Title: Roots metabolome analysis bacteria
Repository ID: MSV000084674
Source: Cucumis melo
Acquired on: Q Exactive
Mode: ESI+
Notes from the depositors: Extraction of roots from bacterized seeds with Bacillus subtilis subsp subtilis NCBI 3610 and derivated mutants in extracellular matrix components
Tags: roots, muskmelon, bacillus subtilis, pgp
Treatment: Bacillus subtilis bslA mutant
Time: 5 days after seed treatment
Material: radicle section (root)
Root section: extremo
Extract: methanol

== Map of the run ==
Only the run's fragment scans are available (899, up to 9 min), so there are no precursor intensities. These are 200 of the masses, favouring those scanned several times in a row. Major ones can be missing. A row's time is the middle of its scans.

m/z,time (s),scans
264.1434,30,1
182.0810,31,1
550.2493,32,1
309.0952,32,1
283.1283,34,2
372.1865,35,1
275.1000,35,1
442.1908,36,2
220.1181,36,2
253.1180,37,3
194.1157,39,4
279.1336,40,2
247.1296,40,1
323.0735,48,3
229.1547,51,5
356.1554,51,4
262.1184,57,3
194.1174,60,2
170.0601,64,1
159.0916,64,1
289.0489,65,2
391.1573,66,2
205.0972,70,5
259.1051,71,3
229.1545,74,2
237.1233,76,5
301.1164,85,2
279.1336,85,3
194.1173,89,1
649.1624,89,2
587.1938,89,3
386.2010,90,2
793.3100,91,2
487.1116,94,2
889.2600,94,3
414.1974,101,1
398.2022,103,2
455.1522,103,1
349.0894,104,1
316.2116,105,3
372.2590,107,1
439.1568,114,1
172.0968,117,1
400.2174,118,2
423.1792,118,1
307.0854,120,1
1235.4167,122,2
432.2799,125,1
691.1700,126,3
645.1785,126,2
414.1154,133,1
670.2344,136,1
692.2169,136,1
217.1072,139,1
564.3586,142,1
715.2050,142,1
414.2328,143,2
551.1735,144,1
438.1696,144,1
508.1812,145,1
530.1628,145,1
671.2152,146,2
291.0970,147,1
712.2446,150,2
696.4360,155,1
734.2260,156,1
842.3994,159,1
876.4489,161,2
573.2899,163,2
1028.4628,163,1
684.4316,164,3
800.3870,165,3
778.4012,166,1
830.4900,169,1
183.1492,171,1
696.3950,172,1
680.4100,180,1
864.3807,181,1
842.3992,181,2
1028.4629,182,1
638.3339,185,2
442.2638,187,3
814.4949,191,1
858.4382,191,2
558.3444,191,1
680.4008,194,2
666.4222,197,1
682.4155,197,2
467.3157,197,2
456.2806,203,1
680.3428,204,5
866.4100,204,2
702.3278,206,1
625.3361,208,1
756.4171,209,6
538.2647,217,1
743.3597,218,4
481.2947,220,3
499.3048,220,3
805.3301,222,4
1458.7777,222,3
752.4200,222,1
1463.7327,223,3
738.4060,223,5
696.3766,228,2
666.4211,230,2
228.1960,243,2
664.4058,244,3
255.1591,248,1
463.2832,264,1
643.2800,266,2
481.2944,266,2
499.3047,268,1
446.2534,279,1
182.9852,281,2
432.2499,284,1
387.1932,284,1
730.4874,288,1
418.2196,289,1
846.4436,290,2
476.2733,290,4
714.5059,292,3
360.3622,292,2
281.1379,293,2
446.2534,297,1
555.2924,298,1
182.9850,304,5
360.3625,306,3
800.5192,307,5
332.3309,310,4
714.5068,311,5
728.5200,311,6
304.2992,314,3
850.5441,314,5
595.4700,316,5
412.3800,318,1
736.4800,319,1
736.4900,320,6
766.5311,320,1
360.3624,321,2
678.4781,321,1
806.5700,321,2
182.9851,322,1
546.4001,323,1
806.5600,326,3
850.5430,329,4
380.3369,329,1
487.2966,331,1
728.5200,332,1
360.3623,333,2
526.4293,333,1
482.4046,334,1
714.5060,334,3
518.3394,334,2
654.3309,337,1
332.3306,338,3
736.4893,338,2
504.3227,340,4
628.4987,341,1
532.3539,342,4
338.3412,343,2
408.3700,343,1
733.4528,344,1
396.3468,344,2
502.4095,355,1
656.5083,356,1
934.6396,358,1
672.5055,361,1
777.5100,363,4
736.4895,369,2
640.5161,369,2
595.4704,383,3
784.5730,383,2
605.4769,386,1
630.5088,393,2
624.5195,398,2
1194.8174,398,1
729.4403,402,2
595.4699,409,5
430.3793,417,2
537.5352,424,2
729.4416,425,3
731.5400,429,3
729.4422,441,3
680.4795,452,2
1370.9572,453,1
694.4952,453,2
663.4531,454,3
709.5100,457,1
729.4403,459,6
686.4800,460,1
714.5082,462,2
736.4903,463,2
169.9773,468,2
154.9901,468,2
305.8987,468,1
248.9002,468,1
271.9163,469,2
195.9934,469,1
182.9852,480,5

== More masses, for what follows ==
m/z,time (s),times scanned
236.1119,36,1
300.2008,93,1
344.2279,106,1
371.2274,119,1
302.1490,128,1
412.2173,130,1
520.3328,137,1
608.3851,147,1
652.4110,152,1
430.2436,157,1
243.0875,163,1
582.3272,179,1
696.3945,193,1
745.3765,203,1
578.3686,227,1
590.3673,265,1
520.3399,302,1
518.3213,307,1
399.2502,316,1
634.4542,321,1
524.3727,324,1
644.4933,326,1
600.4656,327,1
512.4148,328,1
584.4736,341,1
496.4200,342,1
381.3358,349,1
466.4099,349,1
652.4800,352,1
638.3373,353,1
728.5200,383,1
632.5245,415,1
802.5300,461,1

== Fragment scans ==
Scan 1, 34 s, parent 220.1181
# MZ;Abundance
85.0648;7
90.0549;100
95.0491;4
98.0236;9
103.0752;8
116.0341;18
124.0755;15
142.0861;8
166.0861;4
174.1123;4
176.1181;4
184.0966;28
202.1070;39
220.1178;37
Level 2: pantothenic acid | C9H17NO5 | [M+H]+ | CC(C)(CO)C(O)C(=O)NCCC(=O)O. Class: Organic oxygen compounds / Organooxygen compounds.
Assigned peaks: 220.1178: C9H18NO5+ precursor; 202.1070: C9H16NO4+ loss of H2O; 184.0966: C9H14NO3+ loss of 2 H2O; 174.1123: C8H16NO3+ loss of CH2O2; 166.0861: C9H12NO2+ loss of 3 H2O; 142.0861: C7H12NO2+ loss of C2H6O3; 124.0755: C7H10NO+; 116.0341: C4H6NO3+ loss of C5H12O2; 103.0752: C5H11O2+ loss of C4H7NO3; 98.0236: C4H4NO2+; 95.0491: C6H7O+; 90.0549: C3H8NO2+ loss of C6H10O3; 85.0648: C5H9O+ loss of C4H9NO4

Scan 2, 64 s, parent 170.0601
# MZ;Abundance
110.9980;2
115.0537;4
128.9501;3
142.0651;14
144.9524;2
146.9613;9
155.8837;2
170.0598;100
[M+H-H2O]+ of C11H9NO2; best candidate, uncertain: Indoleacrylic acid, O=C(O)C=Cc1c[nH]c2ccccc12.

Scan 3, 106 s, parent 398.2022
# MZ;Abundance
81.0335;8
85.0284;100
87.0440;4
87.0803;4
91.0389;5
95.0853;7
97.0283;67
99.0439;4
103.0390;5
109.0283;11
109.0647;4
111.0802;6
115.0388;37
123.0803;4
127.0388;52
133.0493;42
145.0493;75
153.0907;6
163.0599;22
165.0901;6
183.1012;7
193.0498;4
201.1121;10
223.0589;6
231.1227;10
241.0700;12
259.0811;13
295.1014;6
[M+NH4]+ of C16H28O10; a weak lead is C=C(C)CCOC1OC(COC2OCC(O)C(O)C2O)C(O)C(O)C1O or something close to it. Likely class: Fatty Acyls.
Assigned peaks: 295.1014: C11H19O9+ loss of C5H13NO; 231.1227: C11H19O5+ loss of C5H13NO5; 201.1121: C10H17O4+ loss of C6H15NO6; 193.0498: C10H9O4+; 183.1012: C10H15O3+; 165.0901: C10H13O2+; 163.0599: C6H11O5+; 153.0907: C9H13O2+; 145.0493: C6H9O4+; 133.0493: C5H9O4+; 127.0388: C6H7O3+; 123.0803: C8H11O+; 115.0388: C5H7O3+; 111.0802: C7H11O+; 109.0647: C7H9O+; 109.0283: C6H5O2+; 103.0390: C4H7O3+; 99.0439: C5H7O2+; 97.0283: C5H5O2+; 95.0853: C7H11+; 91.0389: C3H7O3+; 87.0803: C5H11O+; 87.0440: C4H7O2+; 85.0284: C4H5O2+; 81.0335: C5H5O+
Possible structures for C16H28O10 [M+NH4]+ (probability): C=C(C)CCOC1OC(COC2OCC(O)C(O)C2O)C(O)C(O)C1O 8%; C=C(C)CCOC1OC(COC2OC(CO)C(O)C2O)C(O)C(O)C1O 5%; CCC=CCOC1OC(COC2OCC(O)C(O)C2O)C(O)C(O)C1O 5%; not listed 82%

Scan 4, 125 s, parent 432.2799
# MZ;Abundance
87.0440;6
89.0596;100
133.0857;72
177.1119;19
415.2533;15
Likely Nonaethylene glycol, OCCOCCOCCOCCOCCOCCOCCOCCOCCO (C18H38O10, [M+NH4]+). Likely class: Organooxygen compounds.
Assigned peaks: 415.2533: C18H39O10+ loss of NH3; 177.1119: C8H17O4+; 133.0857: C6H13O3+; 89.0596: C4H9O2+; 87.0440: C4H7O2+
Possible structures for C18H38O10 [M+NH4]+ (probability): Nonaethylene glycol, OCCOCCOCCOCCOCCOCCOCCOCCOCCO 88%; not listed 12%

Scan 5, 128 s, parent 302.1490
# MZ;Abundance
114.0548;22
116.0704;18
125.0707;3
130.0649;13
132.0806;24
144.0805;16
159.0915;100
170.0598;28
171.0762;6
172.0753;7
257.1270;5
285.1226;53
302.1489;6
Putatively trp-pro (C16H19N3O3, [M+H]+): NC(Cc1c[nH]c2ccccc12)C(=O)N1CCCC1C(=O)O. Compound class: Organic acids and derivatives > Carboxylic acids and derivatives.
Assigned peaks: 302.1489: C16H20N3O3+ precursor; 285.1226: C16H17N2O3+ loss of NH3; 170.0598: C11H8NO+ loss of C5H12N2O2; 159.0915: C10H11N2+ tryptophan immonium; 144.0805: C10H10N+ loss of C6H10N2O3; 132.0806: C9H10N+ loss of C7H10N2O3

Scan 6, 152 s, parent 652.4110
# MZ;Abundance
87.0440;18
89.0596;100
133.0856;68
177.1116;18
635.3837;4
Level 3: C28H58O15 | [M+NH4]+ | HO-PEG14-OH or isomer | OCCOCCOCCOCCOCCOCCOCCOCCOCCOCCOCCOCCOCCOCCO.
Assigned peaks: 177.1116: C8H17O4+; 133.0856: C6H13O3+; 89.0596: C4H9O2+; 87.0440: C4H7O2+

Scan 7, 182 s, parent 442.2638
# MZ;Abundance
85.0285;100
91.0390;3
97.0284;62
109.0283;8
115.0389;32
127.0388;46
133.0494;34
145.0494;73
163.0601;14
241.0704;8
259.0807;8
2-octoxy-6-[[(2S,3R,4S,5R)-3,4,5-trihydroxyoxan-2-yl]oxymethyl]oxane-3,4,5-triol, C19H36O10, [M+NH4]+, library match (level 2). SMILES CCCCCCCCOC1OC(COC2OCC(O)C(O)C2O)C(O)C(O)C1O Isomers are not excluded. Belongs to Lipids and lipid-like molecules > Fatty Acyls.
Assigned peaks: 241.0704: C11H13O6+; 163.0601: C6H11O5+; 145.0494: C6H9O4+; 133.0494: C5H9O4+; 127.0388: C6H7O3+; 115.0389: C5H7O3+; 109.0283: C6H5O2+; 97.0284: C5H5O2+; 91.0390: C3H7O3+; 85.0285: C4H5O2+

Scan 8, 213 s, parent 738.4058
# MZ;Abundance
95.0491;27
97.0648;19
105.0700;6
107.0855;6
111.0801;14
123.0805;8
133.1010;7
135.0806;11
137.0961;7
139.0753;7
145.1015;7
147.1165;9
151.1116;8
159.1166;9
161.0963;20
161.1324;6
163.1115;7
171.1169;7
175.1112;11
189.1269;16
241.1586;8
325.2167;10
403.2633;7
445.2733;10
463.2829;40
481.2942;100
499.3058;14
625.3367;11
C38H56O13, seen as [M+NH4]+. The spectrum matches Cucurbitacin B 2-O-beta-D-glucoside, CC(=O)OC(C)(C)C=CC(=O)C(C)(O)C1C(O)CC2(C)C3CC=C4C(CC(OC5OC(CO)C(O)C(O)C5O)C(=O)C4(C)C)C3(C)C(=O)CC12C (MSI level 2). Isomers are not excluded. Belongs to Lipids and lipid-like molecules > Steroids and steroid derivatives.
Assigned peaks: 481.2942: C30H41O5+; 403.2633: C28H35O2+; 325.2167: C22H29O2+; 241.1586: C17H21O+; 189.1269: C13H17O+; 175.1112: C12H15O+; 171.1169: C13H15+; 163.1115: C11H15O+; 161.1324: C12H17+; 161.0963: C11H13O+; 159.1166: C12H15+; 151.1116: C10H15O+; 147.1165: C11H15+; 145.1015: C11H13+; 139.0753: C8H11O2+; 137.0961: C9H13O+; 135.0806: C9H11O+; 133.1010: C10H13+; 123.0805: C8H11O+; 111.0801: C7H11O+; 107.0855: C8H11+; 97.0648: C6H9O+; 95.0491: C6H7O+

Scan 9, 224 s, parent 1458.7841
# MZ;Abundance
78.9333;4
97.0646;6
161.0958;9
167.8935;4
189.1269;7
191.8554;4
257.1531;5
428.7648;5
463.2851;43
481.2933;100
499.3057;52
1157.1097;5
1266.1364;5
Comes out with scan 8, and together they fit one molecule, C38H56O13, as [M+NH4]+ there and [2M+NH4]+ here. [2M+NH4]+ of C38H56O13; probably Cucurbitacin B 2-O-beta-D-glucoside, CC(=O)OC(C)(C)C=CC(=O)C(C)(O)C1C(O)CC2(C)C3CC=C4C(CC(OC5OC(CO)C(O)C(O)C5O)C(=O)C4(C)C)C3(C)C(=O)CC12C or a near isomer. Likely class: Steroids and steroid derivatives. Another ion of the same compound would help confirm this.
Assigned peaks: 499.3057: C30H43O6+; 481.2933: C30H41O5+; 463.2851: C30H39O4+; 257.1531: C17H21O2+; 189.1269: C13H17O+; 161.0958: C11H13O+; 97.0646: C6H9O+

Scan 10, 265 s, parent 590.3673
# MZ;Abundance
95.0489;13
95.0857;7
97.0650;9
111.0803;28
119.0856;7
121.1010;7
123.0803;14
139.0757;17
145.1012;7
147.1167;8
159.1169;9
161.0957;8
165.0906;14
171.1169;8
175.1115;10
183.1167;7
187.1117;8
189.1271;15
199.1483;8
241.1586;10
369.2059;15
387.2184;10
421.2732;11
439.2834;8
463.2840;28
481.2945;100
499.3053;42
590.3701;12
[M+NH4]+ of C33H48O8; best candidate, uncertain: CCC(=O)OC(C)(C)C=CC(=O)C(C)(O)C1C(O)CC2(C)C3CC=C4C(CC(O)C(=O)C4(C)C)C3(C)C(=O)CC12C. Likely class: Steroids and steroid derivatives.
Assigned peaks: 590.3701: C33H52NO8+ precursor; 499.3053: C30H43O6+ loss of C3H9NO2; 481.2945: C30H41O5+; 463.2840: C30H39O4+; 439.2834: C28H39O4+ loss of C5H13NO4; 369.2059: C23H29O4+; 241.1586: C17H21O+; 199.1483: C15H19+; 189.1271: C13H17O+; 187.1117: C13H15O+; 183.1167: C14H15+; 175.1115: C12H15O+; 171.1169: C13H15+; 165.0906: C10H13O2+; 161.0957: C11H13O+; 159.1169: C12H15+; 147.1167: C11H15+; 145.1012: C11H13+; 139.0757: C8H11O2+; 123.0803: C8H11O+; 121.1010: C9H13+; 119.0856: C9H11+; 111.0803: C7H11O+; 97.0650: C6H9O+; 95.0857: C7H11+; 95.0489: C6H7O+
Possible structures for C33H48O8 [M+NH4]+ (probability): CCC(=O)OC(C)(C)C=CC(=O)C(C)(O)C1C(O)CC2(C)C3CC=C4C(CC(O)C(=O)C4(C)C)C3(C)C(=O)CC12C 62%; not listed 38%

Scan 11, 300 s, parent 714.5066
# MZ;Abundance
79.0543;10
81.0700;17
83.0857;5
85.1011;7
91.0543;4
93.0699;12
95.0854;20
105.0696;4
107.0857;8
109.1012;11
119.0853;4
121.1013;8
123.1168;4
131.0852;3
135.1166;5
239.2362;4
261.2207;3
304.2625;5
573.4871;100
Fragments are those of a phosphatidylethanolamine. Mass fits PE 34:3, C39H72NO8P, as [M+H]+.
Assigned peaks: 573.4871: C37H65O4+ loss of C2H8NO4P; 304.2625: C20H34NO+; 135.1166: C10H15+; 123.1168: C9H15+; 121.1013: C9H13+; 119.0853: C9H11+; 109.1012: C8H13+; 107.0857: C8H11+; 95.0854: C7H11+; 93.0699: C7H9+; 85.1011: C6H13+; 83.0857: C6H11+; 81.0700: C6H9+; 79.0543: C6H7+

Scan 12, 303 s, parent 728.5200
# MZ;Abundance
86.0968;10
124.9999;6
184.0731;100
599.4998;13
Fragments are those of a phosphatidylcholine. Mass fits PC 32:3, C40H74NO8P, as [M+H]+.
Assigned peaks: 184.0731: C5H15NO4P+; 124.9999: C2H6O4P+; 86.0968: C5H12N+

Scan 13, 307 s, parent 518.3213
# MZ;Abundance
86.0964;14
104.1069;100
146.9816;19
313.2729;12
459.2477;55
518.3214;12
LPC 16:0, C24H50NO7P, [M+Na]+ (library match). Class: lysophosphatidylcholine.
Assigned peaks: 518.3214: C24H50NNaO7P+ precursor; 459.2477: C21H41NaO7P+ loss of C3H9N; 313.2729: C19H37O3+; 146.9816: C2H5NaO4P+; 104.1069: C5H14NO+; 86.0964: C5H12N+

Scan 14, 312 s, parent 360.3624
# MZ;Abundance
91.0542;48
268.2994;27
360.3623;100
Cetalkonium, CCCCCCCCCCCCCCCC[N+](C)(C)Cc1ccccc1 or a close isomer (C25H46N, [M]+). Likely class: Benzene and substituted derivatives.
Assigned peaks: 360.3623: C25H46N+ precursor; 268.2994: C18H38N+ loss of C7H8; 91.0542: C7H7+
Possible structures for C25H46N [M]+ (probability): Cetalkonium, CCCCCCCCCCCCCCCC[N+](C)(C)Cc1ccccc1 47%; not listed 53%

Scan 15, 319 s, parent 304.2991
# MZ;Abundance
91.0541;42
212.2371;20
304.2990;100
Benzododecinium, CCCCCCCCCCCC[N+](C)(C)Cc1ccccc1 or a close isomer (C21H38N, [M]+). Likely class: Benzene and substituted derivatives.
Assigned peaks: 304.2990: C21H38N+ precursor; 212.2371: C14H30N+ loss of C7H8; 91.0541: C7H7+

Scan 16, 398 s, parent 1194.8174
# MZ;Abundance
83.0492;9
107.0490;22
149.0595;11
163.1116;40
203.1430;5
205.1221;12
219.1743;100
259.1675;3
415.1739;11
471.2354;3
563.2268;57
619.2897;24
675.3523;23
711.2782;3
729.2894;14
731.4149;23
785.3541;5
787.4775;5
Likely Antioxidant 1010, CC(C)(C)c1cc(CCC(=O)OCC(COC(=O)CCc2cc(C(C)(C)C)c(O)c(C(C)(C)C)c2)(COC(=O)CCc2cc(C(C)(C)C)c(O)c(C(C)(C)C)c2)COC(=O)CCc2cc(C(C)(C)C)c(O)c(C(C)(C)C)c2)cc(C(C)(C)C)c1O (C73H108O12, [M+NH4]+).
Assigned peaks: 787.4775: C48H67O9+; 785.3541: C45H53O12+; 731.4149: C44H59O9+; 729.2894: C41H45O12+; 675.3523: C40H51O9+; 415.1739: C23H27O7+; 219.1743: C15H23O+; 205.1221: C13H17O2+; 203.1430: C14H19O+; 163.1116: C11H15O+; 149.0595: C9H9O2+; 107.0490: C7H7O+ hydroxybenzyl; 83.0492: C5H7O+
Possible structures for C73H108O12 [M+NH4]+ (probability): Antioxidant 1010, CC(C)(C)c1cc(CCC(=O)OCC(COC(=O)CCc2cc(C(C)(C)C)c(O)c(C(C)(C)C)c2)(COC(=O)CCc2cc(C(C)(C)C)c(O)c(C(C)(C)C)c2)COC(=O)CCc2cc(C(C)(C)C)c(O)c(C(C)(C)C)c2)cc(C(C)(C)C)c1O 85%; not listed 15%

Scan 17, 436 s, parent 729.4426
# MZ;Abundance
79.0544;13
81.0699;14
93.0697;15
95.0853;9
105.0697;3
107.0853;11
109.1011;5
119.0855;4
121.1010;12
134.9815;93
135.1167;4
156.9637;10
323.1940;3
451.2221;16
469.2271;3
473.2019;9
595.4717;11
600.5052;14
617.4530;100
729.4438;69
[M+Na]+ of C40H67O8P; probably CCC=CCC=CCC=CCCCCCCCC(=O)OCC(COP(=O)(O)OC)OC(=O)CCCCCCCC=CCC=CCC=CCC or a near isomer. Likely class: Glycerophospholipids. A better scan would help confirm this.
Assigned peaks: 729.4438: C40H67NaO8P+ precursor; 595.4717: C39H63O4+ loss of CH4NaO4P; 134.9815: CH5NaO4P+; 121.1010: C9H13+; 119.0855: C9H11+; 109.1011: C8H13+; 107.0853: C8H11+; 95.0853: C7H11+; 93.0697: C7H9+; 81.0699: C6H9+; 79.0544: C6H7+
Possible structures for C40H67O8P [M+Na]+ (probability): CCC=CCC=CCC=CCCCCCCCC(=O)OCC(COP(=O)(O)OC)OC(=O)CCCCCCCC=CCC=CCC=CCC 42%; CCC=CCC=CCC=CCC=CCCCCCCC(=O)OC(COC(=O)CCCCCCCC=CCC=CCCC)COP(=O)(O)OC 6%; not listed 52%

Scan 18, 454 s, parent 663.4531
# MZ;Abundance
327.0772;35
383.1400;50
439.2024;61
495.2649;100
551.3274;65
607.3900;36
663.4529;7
Tris(2,4-di-tert-butylphenyl)phosphate, C42H63O4P, [M+H]+, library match (level 2). SMILES CC(C)(C)c1ccc(OP(=O)(Oc2ccc(C(C)(C)C)cc2C(C)(C)C)Oc2ccc(C(C)(C)C)cc2C(C)(C)C)c(C(C)(C)C)c1. (Organic acids and derivatives / Organic phosphoric acids and derivatives).
Assigned peaks: 663.4529: C42H64O4P+ precursor; 607.3900: C38H56O4P+ loss of C4H8; 551.3274: C34H48O4P+ loss of C8H16; 495.2649: C30H40O4P+ loss of C12H24; 439.2024: C26H32O4P+; 383.1400: C22H24O4P+

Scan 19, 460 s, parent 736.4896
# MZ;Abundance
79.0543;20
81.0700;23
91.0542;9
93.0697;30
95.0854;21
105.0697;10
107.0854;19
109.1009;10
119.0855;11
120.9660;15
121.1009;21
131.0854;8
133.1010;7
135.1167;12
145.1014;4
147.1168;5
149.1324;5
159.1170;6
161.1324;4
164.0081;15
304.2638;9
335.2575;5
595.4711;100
Fragments are those of a phosphatidylethanolamine. Mass fits PE 36:6, C41H70NO8P, as [M+H]+.
Assigned peaks: 595.4711: C39H63O4+ loss of C2H8NO4P; 335.2575: C21H35O3+; 304.2638: C20H34NO+; 161.1324: C12H17+; 159.1170: C12H15+; 149.1324: C11H17+; 147.1168: C11H15+; 145.1014: C11H13+; 135.1167: C10H15+; 133.1010: C10H13+; 131.0854: C10H11+; 121.1009: C9H13+; 119.0855: C9H11+; 109.1009: C8H13+; 107.0854: C8H11+; 105.0697: C8H9+; 95.0854: C7H11+; 93.0697: C7H9+; 91.0542: C7H7+; 81.0700: C6H9+; 79.0543: C6H7+

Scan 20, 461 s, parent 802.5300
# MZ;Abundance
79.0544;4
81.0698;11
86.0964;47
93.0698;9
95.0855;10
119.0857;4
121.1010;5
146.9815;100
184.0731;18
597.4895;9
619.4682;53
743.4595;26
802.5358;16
[M+Na]+ of PC 36:5, C44H78NO8P.
Assigned peaks: 802.5358: C44H78NNaO8P+ precursor; 743.4595: C41H69NaO8P+ loss of C3H9N; 146.9815: C2H5NaO4P+; 121.1010: C9H13+; 119.0857: C9H11+; 95.0855: C7H11+; 93.0698: C7H9+; 86.0964: C5H12N+; 81.0698: C6H9+

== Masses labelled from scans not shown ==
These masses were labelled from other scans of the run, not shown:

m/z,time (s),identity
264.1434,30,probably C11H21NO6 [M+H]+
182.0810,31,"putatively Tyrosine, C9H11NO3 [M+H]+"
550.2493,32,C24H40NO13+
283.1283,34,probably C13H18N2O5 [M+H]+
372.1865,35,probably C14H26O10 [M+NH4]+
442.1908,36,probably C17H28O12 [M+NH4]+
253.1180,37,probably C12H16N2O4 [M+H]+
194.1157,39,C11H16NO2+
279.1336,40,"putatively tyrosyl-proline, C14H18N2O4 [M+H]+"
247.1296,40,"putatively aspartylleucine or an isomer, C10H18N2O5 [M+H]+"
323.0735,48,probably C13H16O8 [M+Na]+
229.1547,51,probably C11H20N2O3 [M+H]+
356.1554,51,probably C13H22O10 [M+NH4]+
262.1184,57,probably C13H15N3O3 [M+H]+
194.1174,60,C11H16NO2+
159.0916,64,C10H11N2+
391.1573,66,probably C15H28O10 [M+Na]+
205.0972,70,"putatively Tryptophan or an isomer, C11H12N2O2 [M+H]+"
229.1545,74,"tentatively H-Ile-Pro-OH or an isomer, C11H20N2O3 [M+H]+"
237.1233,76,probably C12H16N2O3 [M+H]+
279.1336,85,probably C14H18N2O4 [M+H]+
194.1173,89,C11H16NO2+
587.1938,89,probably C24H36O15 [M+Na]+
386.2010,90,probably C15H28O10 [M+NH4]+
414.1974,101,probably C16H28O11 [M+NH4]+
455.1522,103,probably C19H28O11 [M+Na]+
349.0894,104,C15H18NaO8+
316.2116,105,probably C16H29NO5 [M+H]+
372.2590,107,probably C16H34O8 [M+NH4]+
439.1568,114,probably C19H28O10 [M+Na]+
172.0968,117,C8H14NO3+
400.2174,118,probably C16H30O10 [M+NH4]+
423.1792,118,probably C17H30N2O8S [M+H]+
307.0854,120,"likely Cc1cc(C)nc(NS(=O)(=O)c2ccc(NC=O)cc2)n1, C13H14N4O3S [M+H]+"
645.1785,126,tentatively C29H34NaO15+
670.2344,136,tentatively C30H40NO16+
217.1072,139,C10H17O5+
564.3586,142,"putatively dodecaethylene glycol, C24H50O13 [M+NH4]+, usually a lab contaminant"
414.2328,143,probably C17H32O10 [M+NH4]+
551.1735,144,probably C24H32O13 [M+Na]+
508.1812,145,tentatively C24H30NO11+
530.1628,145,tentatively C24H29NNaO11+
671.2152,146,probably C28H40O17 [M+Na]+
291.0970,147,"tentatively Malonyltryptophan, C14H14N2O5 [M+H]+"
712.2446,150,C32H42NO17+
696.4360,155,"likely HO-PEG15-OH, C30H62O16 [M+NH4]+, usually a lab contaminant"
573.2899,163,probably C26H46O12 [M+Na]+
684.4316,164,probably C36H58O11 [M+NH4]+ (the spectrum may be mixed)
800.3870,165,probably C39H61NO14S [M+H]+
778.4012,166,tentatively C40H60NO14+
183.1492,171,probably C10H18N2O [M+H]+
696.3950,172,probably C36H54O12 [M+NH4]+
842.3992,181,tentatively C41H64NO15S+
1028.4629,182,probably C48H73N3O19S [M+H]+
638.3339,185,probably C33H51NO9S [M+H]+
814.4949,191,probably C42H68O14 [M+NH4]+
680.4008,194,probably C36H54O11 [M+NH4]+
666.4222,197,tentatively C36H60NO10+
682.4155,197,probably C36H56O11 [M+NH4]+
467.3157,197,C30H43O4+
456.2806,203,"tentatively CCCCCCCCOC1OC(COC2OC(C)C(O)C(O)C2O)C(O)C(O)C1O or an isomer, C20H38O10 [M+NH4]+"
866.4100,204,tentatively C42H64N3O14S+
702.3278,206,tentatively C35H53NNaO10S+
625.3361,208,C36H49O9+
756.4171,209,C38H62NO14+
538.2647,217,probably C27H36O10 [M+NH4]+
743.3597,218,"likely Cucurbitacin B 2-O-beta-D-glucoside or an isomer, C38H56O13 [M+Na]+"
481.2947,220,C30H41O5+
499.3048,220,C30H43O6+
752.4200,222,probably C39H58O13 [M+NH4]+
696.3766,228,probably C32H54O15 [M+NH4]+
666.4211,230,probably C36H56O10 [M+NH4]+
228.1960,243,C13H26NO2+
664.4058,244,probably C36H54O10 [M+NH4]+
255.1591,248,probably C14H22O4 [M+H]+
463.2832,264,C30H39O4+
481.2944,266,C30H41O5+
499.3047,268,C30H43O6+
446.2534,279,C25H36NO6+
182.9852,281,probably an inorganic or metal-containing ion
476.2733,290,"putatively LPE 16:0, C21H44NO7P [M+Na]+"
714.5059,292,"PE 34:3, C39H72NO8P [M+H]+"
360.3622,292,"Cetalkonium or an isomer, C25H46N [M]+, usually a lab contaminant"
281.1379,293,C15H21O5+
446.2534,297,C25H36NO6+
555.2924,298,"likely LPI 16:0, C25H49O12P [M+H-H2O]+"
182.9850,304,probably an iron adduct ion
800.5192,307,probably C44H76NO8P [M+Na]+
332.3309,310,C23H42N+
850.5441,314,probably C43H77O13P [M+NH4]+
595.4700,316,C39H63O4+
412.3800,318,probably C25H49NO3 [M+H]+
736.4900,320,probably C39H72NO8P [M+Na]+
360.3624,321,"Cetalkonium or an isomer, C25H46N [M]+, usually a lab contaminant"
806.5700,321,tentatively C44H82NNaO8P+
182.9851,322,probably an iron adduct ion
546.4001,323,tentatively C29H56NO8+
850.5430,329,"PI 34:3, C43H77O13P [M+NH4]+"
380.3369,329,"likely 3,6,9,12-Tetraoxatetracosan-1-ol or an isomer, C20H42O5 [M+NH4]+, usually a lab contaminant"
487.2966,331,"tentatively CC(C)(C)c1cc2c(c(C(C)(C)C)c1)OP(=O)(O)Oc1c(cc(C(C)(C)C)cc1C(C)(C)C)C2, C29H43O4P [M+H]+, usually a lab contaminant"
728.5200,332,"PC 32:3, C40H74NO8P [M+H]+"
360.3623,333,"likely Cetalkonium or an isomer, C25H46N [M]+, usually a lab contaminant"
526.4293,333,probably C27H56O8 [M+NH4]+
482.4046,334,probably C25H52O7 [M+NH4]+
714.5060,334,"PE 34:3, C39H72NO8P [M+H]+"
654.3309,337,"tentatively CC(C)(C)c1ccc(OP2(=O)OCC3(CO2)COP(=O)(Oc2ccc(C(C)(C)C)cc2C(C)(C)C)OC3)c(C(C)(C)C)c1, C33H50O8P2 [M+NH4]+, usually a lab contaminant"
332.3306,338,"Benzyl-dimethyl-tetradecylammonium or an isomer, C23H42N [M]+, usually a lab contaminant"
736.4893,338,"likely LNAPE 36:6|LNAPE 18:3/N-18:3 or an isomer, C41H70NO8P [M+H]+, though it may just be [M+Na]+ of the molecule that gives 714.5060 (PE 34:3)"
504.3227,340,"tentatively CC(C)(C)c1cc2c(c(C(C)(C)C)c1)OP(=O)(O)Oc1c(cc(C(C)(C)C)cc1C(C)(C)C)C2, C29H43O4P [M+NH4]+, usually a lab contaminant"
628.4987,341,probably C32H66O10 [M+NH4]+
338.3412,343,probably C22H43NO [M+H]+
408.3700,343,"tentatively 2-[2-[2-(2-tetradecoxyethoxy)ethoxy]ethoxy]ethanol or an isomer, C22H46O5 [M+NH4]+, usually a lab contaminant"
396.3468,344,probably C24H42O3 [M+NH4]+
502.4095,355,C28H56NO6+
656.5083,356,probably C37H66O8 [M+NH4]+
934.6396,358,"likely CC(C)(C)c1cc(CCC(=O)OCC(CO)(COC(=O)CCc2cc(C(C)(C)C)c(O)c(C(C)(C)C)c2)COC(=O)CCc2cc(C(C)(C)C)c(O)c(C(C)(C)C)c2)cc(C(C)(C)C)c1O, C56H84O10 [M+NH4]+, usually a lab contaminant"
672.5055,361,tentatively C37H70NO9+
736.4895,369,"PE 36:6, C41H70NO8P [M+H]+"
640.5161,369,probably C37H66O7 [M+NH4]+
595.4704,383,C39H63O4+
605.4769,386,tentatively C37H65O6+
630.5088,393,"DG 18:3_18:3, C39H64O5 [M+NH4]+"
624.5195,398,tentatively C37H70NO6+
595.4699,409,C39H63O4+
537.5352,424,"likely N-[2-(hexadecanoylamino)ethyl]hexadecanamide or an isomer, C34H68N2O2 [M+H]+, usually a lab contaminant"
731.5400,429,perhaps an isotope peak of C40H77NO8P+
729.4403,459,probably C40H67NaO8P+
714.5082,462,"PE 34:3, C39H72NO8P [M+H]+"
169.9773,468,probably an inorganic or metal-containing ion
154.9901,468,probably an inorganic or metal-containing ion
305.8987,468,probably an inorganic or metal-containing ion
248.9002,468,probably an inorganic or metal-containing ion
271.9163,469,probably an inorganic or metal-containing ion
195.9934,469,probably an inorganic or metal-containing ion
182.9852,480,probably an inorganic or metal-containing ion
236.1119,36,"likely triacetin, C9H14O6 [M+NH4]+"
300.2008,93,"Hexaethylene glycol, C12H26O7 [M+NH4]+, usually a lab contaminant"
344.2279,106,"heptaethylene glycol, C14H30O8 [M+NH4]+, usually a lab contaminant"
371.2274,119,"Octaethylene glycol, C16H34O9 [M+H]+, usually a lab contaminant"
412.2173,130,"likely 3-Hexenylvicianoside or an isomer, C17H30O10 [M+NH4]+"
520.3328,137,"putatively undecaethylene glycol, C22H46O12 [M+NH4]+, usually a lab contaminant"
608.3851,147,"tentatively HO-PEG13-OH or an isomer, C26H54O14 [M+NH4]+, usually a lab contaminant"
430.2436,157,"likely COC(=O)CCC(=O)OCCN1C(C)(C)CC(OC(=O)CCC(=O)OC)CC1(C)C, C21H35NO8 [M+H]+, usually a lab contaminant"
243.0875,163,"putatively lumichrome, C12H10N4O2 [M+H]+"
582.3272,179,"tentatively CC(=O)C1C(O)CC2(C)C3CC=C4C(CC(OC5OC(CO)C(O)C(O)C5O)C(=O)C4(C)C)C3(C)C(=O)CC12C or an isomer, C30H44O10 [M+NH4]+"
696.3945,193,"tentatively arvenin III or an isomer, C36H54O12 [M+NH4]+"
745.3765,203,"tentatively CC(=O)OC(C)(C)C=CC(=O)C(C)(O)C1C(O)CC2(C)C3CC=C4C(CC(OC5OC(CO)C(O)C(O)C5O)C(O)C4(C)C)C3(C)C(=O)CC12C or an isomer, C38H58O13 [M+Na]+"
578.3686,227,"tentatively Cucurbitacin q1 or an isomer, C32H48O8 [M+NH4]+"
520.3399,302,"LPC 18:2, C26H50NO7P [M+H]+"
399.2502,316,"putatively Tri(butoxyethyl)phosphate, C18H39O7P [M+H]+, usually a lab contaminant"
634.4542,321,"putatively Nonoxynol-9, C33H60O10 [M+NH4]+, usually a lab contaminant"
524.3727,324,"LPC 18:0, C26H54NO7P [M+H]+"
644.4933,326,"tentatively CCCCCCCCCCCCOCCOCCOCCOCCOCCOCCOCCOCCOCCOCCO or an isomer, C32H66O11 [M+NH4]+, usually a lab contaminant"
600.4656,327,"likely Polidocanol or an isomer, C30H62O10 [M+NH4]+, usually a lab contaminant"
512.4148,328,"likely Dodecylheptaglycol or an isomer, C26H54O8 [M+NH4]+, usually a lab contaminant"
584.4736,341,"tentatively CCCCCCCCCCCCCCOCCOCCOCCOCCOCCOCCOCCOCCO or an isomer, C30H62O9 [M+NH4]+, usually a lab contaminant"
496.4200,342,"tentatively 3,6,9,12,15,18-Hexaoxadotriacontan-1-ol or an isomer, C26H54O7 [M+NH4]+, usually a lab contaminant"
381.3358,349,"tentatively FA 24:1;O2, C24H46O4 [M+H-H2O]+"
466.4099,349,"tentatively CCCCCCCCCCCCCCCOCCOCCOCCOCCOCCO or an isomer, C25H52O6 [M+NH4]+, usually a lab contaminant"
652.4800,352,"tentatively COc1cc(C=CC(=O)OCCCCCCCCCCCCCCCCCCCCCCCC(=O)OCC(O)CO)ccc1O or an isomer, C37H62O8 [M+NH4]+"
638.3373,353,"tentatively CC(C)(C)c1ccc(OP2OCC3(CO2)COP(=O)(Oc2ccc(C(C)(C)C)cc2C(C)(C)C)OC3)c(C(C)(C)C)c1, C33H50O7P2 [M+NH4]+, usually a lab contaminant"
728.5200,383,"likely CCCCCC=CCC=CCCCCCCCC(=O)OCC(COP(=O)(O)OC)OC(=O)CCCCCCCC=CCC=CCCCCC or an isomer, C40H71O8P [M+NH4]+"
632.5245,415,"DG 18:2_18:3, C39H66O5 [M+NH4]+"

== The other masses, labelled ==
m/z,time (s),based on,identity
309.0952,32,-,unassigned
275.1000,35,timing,probably [M+Na]+ of the molecule that gives 253.1180 (C12H16N2O4)
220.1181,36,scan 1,"putatively pantothenic acid, C9H17NO5 [M+H]+"
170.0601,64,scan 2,"tentatively Indoleacrylic acid, C11H9NO2 [M+H-H2O]+"
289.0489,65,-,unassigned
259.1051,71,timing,probably [M+Na]+ of the molecule that gives 237.1233 (C12H16N2O3)
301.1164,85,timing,probably [M+Na]+ of the molecule that gives 279.1336 (C14H18N2O4)
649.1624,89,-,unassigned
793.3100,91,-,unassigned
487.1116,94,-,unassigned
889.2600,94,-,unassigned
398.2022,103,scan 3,"tentatively C=C(C)CCOC1OC(COC2OCC(O)C(O)C2O)C(O)C(O)C1O or an isomer, C16H28O10 [M+NH4]+"
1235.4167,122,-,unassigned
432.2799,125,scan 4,"likely Nonaethylene glycol, C18H38O10 [M+NH4]+, usually a lab contaminant"
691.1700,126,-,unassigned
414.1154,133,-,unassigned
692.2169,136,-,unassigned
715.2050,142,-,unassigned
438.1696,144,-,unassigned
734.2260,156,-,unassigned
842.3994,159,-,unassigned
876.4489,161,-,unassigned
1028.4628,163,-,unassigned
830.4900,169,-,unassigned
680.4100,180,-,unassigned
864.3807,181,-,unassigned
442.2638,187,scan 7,"putatively 2-octoxy-6-[[(2S,3R,4S,5R)-3,4,5-trihydroxyoxan-2-yl]oxymethyl]oxane-3,4,5-triol or an isomer, C19H36O10 [M+NH4]+"
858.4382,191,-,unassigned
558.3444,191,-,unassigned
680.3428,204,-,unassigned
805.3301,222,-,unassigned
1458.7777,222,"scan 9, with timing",probably [2M+NH4]+ of the molecule that gives 738.4060 (putatively Cucurbitacin B 2-O-beta-D-glucoside or an isomer)
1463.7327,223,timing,probably [2M+Na]+ of the molecule that gives 738.4060 (putatively Cucurbitacin B 2-O-beta-D-glucoside or an isomer)
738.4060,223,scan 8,"putatively Cucurbitacin B 2-O-beta-D-glucoside or an isomer, C38H56O13 [M+NH4]+"
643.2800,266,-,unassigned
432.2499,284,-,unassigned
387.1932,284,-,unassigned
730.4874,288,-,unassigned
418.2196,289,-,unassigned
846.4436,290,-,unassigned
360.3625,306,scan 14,"Cetalkonium or an isomer, C25H46N [M]+, usually a lab contaminant"
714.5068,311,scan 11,"PE 34:3, C39H72NO8P [M+H]+"
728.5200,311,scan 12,"PC 32:3, C40H74NO8P [M+H]+"
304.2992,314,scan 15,"Benzododecinium or an isomer, C21H38N [M]+, usually a lab contaminant"
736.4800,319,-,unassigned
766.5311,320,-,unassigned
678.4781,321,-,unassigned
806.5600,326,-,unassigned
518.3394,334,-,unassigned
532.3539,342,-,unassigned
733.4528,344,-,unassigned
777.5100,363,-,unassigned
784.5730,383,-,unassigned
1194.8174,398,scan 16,"likely Antioxidant 1010, C73H108O12 [M+NH4]+, usually a lab contaminant"
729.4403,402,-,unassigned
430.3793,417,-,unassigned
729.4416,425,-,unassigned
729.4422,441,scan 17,"likely CCC=CCC=CCC=CCCCCCCCC(=O)OCC(COP(=O)(O)OC)OC(=O)CCCCCCCC=CCC=CCC=CCC or an isomer, C40H67O8P [M+Na]+"
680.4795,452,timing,"probably [M+NH4]+ of the molecule that gives 663.4531 (putatively Tris(2,4-di-tert-butylphenyl)phosphate), usually a lab contaminant"
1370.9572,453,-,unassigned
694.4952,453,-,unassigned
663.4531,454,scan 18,"putatively Tris(2,4-di-tert-butylphenyl)phosphate, C42H63O4P [M+H]+, usually a lab contaminant"
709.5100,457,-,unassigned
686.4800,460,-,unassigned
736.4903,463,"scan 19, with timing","PE 36:6, C41H70NO8P [M+H]+, though it may just be [M+Na]+ of the molecule that gives 714.5082 (PE 34:3)"
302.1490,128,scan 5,"putatively trp-pro, C16H19N3O3 [M+H]+"
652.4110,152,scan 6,"tentatively HO-PEG14-OH or an isomer, C28H58O15 [M+NH4]+, usually a lab contaminant"
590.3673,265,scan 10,"tentatively CCC(=O)OC(C)(C)C=CC(=O)C(C)(O)C1C(O)CC2(C)C3CC=C4C(CC(O)C(=O)C4(C)C)C3(C)C(=O)CC12C, C33H48O8 [M+NH4]+"
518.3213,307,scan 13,"putatively LPC 16:0, C24H50NO7P [M+Na]+"
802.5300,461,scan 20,"PC 36:5, C44H78NO8P [M+Na]+"

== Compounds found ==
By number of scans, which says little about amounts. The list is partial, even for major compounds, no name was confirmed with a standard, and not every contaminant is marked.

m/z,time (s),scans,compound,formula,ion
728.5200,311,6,PC 32:3,C40H74NO8P,[M+H]+
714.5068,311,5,PE 34:3,C39H72NO8P,[M+H]+
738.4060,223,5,putatively Cucurbitacin B 2-O-beta-D-glucoside or an isomer,C38H56O13,[M+NH4]+
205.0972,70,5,putatively Tryptophan or an isomer,C11H12N2O2,[M+H]+
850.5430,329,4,PI 34:3,C43H77O13P,[M+NH4]+
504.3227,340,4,"tentatively CC(C)(C)c1cc2c(c(C(C)(C)C)c1)OP(=O)(O)Oc1c(cc(C(C)(C)C)cc1C(C)(C)C)C2, usually a lab contaminant",C29H43O4P,[M+NH4]+
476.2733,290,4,putatively LPE 16:0,C21H44NO7P,[M+Na]+
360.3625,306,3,"Cetalkonium or an isomer, usually a lab contaminant",C25H46N,[M]+
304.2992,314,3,"Benzododecinium or an isomer, usually a lab contaminant",C21H38N,[M]+
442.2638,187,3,"putatively 2-octoxy-6-[[(2S,3R,4S,5R)-3,4,5-trihydroxyoxan-2-yl]oxymethyl]oxane-3,4,5-triol or an isomer",C19H36O10,[M+NH4]+
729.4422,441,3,likely CCC=CCC=CCC=CCCCCCCCC(=O)OCC(COP(=O)(O)OC)OC(=O)CCCCCCCC=CCC=CCC=CCC or an isomer,C40H67O8P,[M+Na]+
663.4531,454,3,"putatively Tris(2,4-di-tert-butylphenyl)phosphate, usually a lab contaminant",C42H63O4P,[M+H]+
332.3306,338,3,"Benzyl-dimethyl-tetradecylammonium or an isomer, usually a lab contaminant",C23H42N,[M]+
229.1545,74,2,tentatively H-Ile-Pro-OH or an isomer,C11H20N2O3,[M+H]+
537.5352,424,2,"likely N-[2-(hexadecanoylamino)ethyl]hexadecanamide or an isomer, usually a lab contaminant",C34H68N2O2,[M+H]+
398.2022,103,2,tentatively C=C(C)CCOC1OC(COC2OCC(O)C(O)C2O)C(O)C(O)C1O or an isomer,C16H28O10,[M+NH4]+
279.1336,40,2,putatively tyrosyl-proline,C14H18N2O4,[M+H]+
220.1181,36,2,putatively pantothenic acid,C9H17NO5,[M+H]+
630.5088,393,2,DG 18:3_18:3,C39H64O5,[M+NH4]+
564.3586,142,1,"putatively dodecaethylene glycol, usually a lab contaminant",C24H50O13,[M+NH4]+
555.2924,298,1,likely LPI 16:0,C25H49O12P,[M+H-H2O]+
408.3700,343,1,"tentatively 2-[2-[2-(2-tetradecoxyethoxy)ethoxy]ethoxy]ethanol or an isomer, usually a lab contaminant",C22H46O5,[M+NH4]+
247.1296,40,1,putatively aspartylleucine or an isomer,C10H18N2O5,[M+H]+
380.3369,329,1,"likely 3,6,9,12-Tetraoxatetracosan-1-ol or an isomer, usually a lab contaminant",C20H42O5,[M+NH4]+
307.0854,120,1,likely Cc1cc(C)nc(NS(=O)(=O)c2ccc(NC=O)cc2)n1,C13H14N4O3S,[M+H]+
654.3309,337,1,"tentatively CC(C)(C)c1ccc(OP2(=O)OCC3(CO2)COP(=O)(Oc2ccc(C(C)(C)C)cc2C(C)(C)C)OC3)c(C(C)(C)C)c1, usually a lab contaminant",C33H50O8P2,[M+NH4]+
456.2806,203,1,tentatively CCCCCCCCOC1OC(COC2OC(C)C(O)C(O)C2O)C(O)C(O)C1O or an isomer,C20H38O10,[M+NH4]+
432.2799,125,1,"likely Nonaethylene glycol, usually a lab contaminant",C18H38O10,[M+NH4]+
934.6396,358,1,"likely CC(C)(C)c1cc(CCC(=O)OCC(CO)(COC(=O)CCc2cc(C(C)(C)C)c(O)c(C(C)(C)C)c2)COC(=O)CCc2cc(C(C)(C)C)c(O)c(C(C)(C)C)c2)cc(C(C)(C)C)c1O, usually a lab contaminant",C56H84O10,[M+NH4]+
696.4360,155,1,"likely HO-PEG15-OH, usually a lab contaminant",C30H62O16,[M+NH4]+
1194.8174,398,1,"likely Antioxidant 1010, usually a lab contaminant",C73H108O12,[M+NH4]+
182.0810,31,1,putatively Tyrosine,C9H11NO3,[M+H]+
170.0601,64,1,tentatively Indoleacrylic acid,C11H9NO2,[M+H-H2O]+
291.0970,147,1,tentatively Malonyltryptophan,C14H14N2O5,[M+H]+
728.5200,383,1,likely CCCCCC=CCC=CCCCCCCCC(=O)OCC(COP(=O)(O)OC)OC(=O)CCCCCCCC=CCC=CCCCCC or an isomer,C40H71O8P,[M+NH4]+
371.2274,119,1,"Octaethylene glycol, usually a lab contaminant",C16H34O9,[M+H]+
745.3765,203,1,tentatively CC(=O)OC(C)(C)C=CC(=O)C(C)(O)C1C(O)CC2(C)C3CC=C4C(CC(OC5OC(CO)C(O)C(O)C5O)C(O)C4(C)C)C3(C)C(=O)CC12C or an isomer,C38H58O13,[M+Na]+
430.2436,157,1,"likely COC(=O)CCC(=O)OCCN1C(C)(C)CC(OC(=O)CCC(=O)OC)CC1(C)C, usually a lab contaminant",C21H35NO8,[M+H]+
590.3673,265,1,tentatively CCC(=O)OC(C)(C)C=CC(=O)C(C)(O)C1C(O)CC2(C)C3CC=C4C(CC(O)C(=O)C4(C)C)C3(C)C(=O)CC12C,C33H48O8,[M+NH4]+
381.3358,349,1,tentatively FA 24:1;O2,C24H46O4,[M+H-H2O]+
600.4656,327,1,"likely Polidocanol or an isomer, usually a lab contaminant",C30H62O10,[M+NH4]+
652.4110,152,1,"tentatively HO-PEG14-OH or an isomer, usually a lab contaminant",C28H58O15,[M+NH4]+
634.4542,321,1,"putatively Nonoxynol-9, usually a lab contaminant",C33H60O10,[M+NH4]+
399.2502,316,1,"putatively Tri(butoxyethyl)phosphate, usually a lab contaminant",C18H39O7P,[M+H]+
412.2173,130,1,likely 3-Hexenylvicianoside or an isomer,C17H30O10,[M+NH4]+
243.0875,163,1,putatively lumichrome,C12H10N4O2,[M+H]+
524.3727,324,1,LPC 18:0,C26H54NO7P,[M+H]+
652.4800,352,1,tentatively COc1cc(C=CC(=O)OCCCCCCCCCCCCCCCCCCCCCCCC(=O)OCC(O)CO)ccc1O or an isomer,C37H62O8,[M+NH4]+
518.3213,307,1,putatively LPC 16:0,C24H50NO7P,[M+Na]+
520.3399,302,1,LPC 18:2,C26H50NO7P,[M+H]+
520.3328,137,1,"putatively undecaethylene glycol, usually a lab contaminant",C22H46O12,[M+NH4]+
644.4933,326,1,"tentatively CCCCCCCCCCCCOCCOCCOCCOCCOCCOCCOCCOCCOCCOCCO or an isomer, usually a lab contaminant",C32H66O11,[M+NH4]+
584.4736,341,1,"tentatively CCCCCCCCCCCCCCOCCOCCOCCOCCOCCOCCOCCOCCO or an isomer, usually a lab contaminant",C30H62O9,[M+NH4]+
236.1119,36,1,likely triacetin,C9H14O6,[M+NH4]+
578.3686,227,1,tentatively Cucurbitacin q1 or an isomer,C32H48O8,[M+NH4]+
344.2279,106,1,"heptaethylene glycol, usually a lab contaminant",C14H30O8,[M+NH4]+
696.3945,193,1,tentatively arvenin III or an isomer,C36H54O12,[M+NH4]+
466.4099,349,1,"tentatively CCCCCCCCCCCCCCCOCCOCCOCCOCCOCCO or an isomer, usually a lab contaminant",C25H52O6,[M+NH4]+
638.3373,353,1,"tentatively CC(C)(C)c1ccc(OP2OCC3(CO2)COP(=O)(Oc2ccc(C(C)(C)C)cc2C(C)(C)C)OC3)c(C(C)(C)C)c1, usually a lab contaminant",C33H50O7P2,[M+NH4]+
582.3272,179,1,tentatively CC(=O)C1C(O)CC2(C)C3CC=C4C(CC(OC5OC(CO)C(O)C(O)C5O)C(=O)C4(C)C)C3(C)C(=O)CC12C or an isomer,C30H44O10,[M+NH4]+
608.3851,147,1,"tentatively HO-PEG13-OH or an isomer, usually a lab contaminant",C26H54O14,[M+NH4]+
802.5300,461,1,PC 36:5,C44H78NO8P,[M+Na]+
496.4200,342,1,"tentatively 3,6,9,12,15,18-Hexaoxadotriacontan-1-ol or an isomer, usually a lab contaminant",C26H54O7,[M+NH4]+
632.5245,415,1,DG 18:2_18:3,C39H66O5,[M+NH4]+
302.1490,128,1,putatively trp-pro,C16H19N3O3,[M+H]+
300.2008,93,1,"Hexaethylene glycol, usually a lab contaminant",C12H26O7,[M+NH4]+
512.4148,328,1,"likely Dodecylheptaglycol or an isomer, usually a lab contaminant",C26H54O8,[M+NH4]+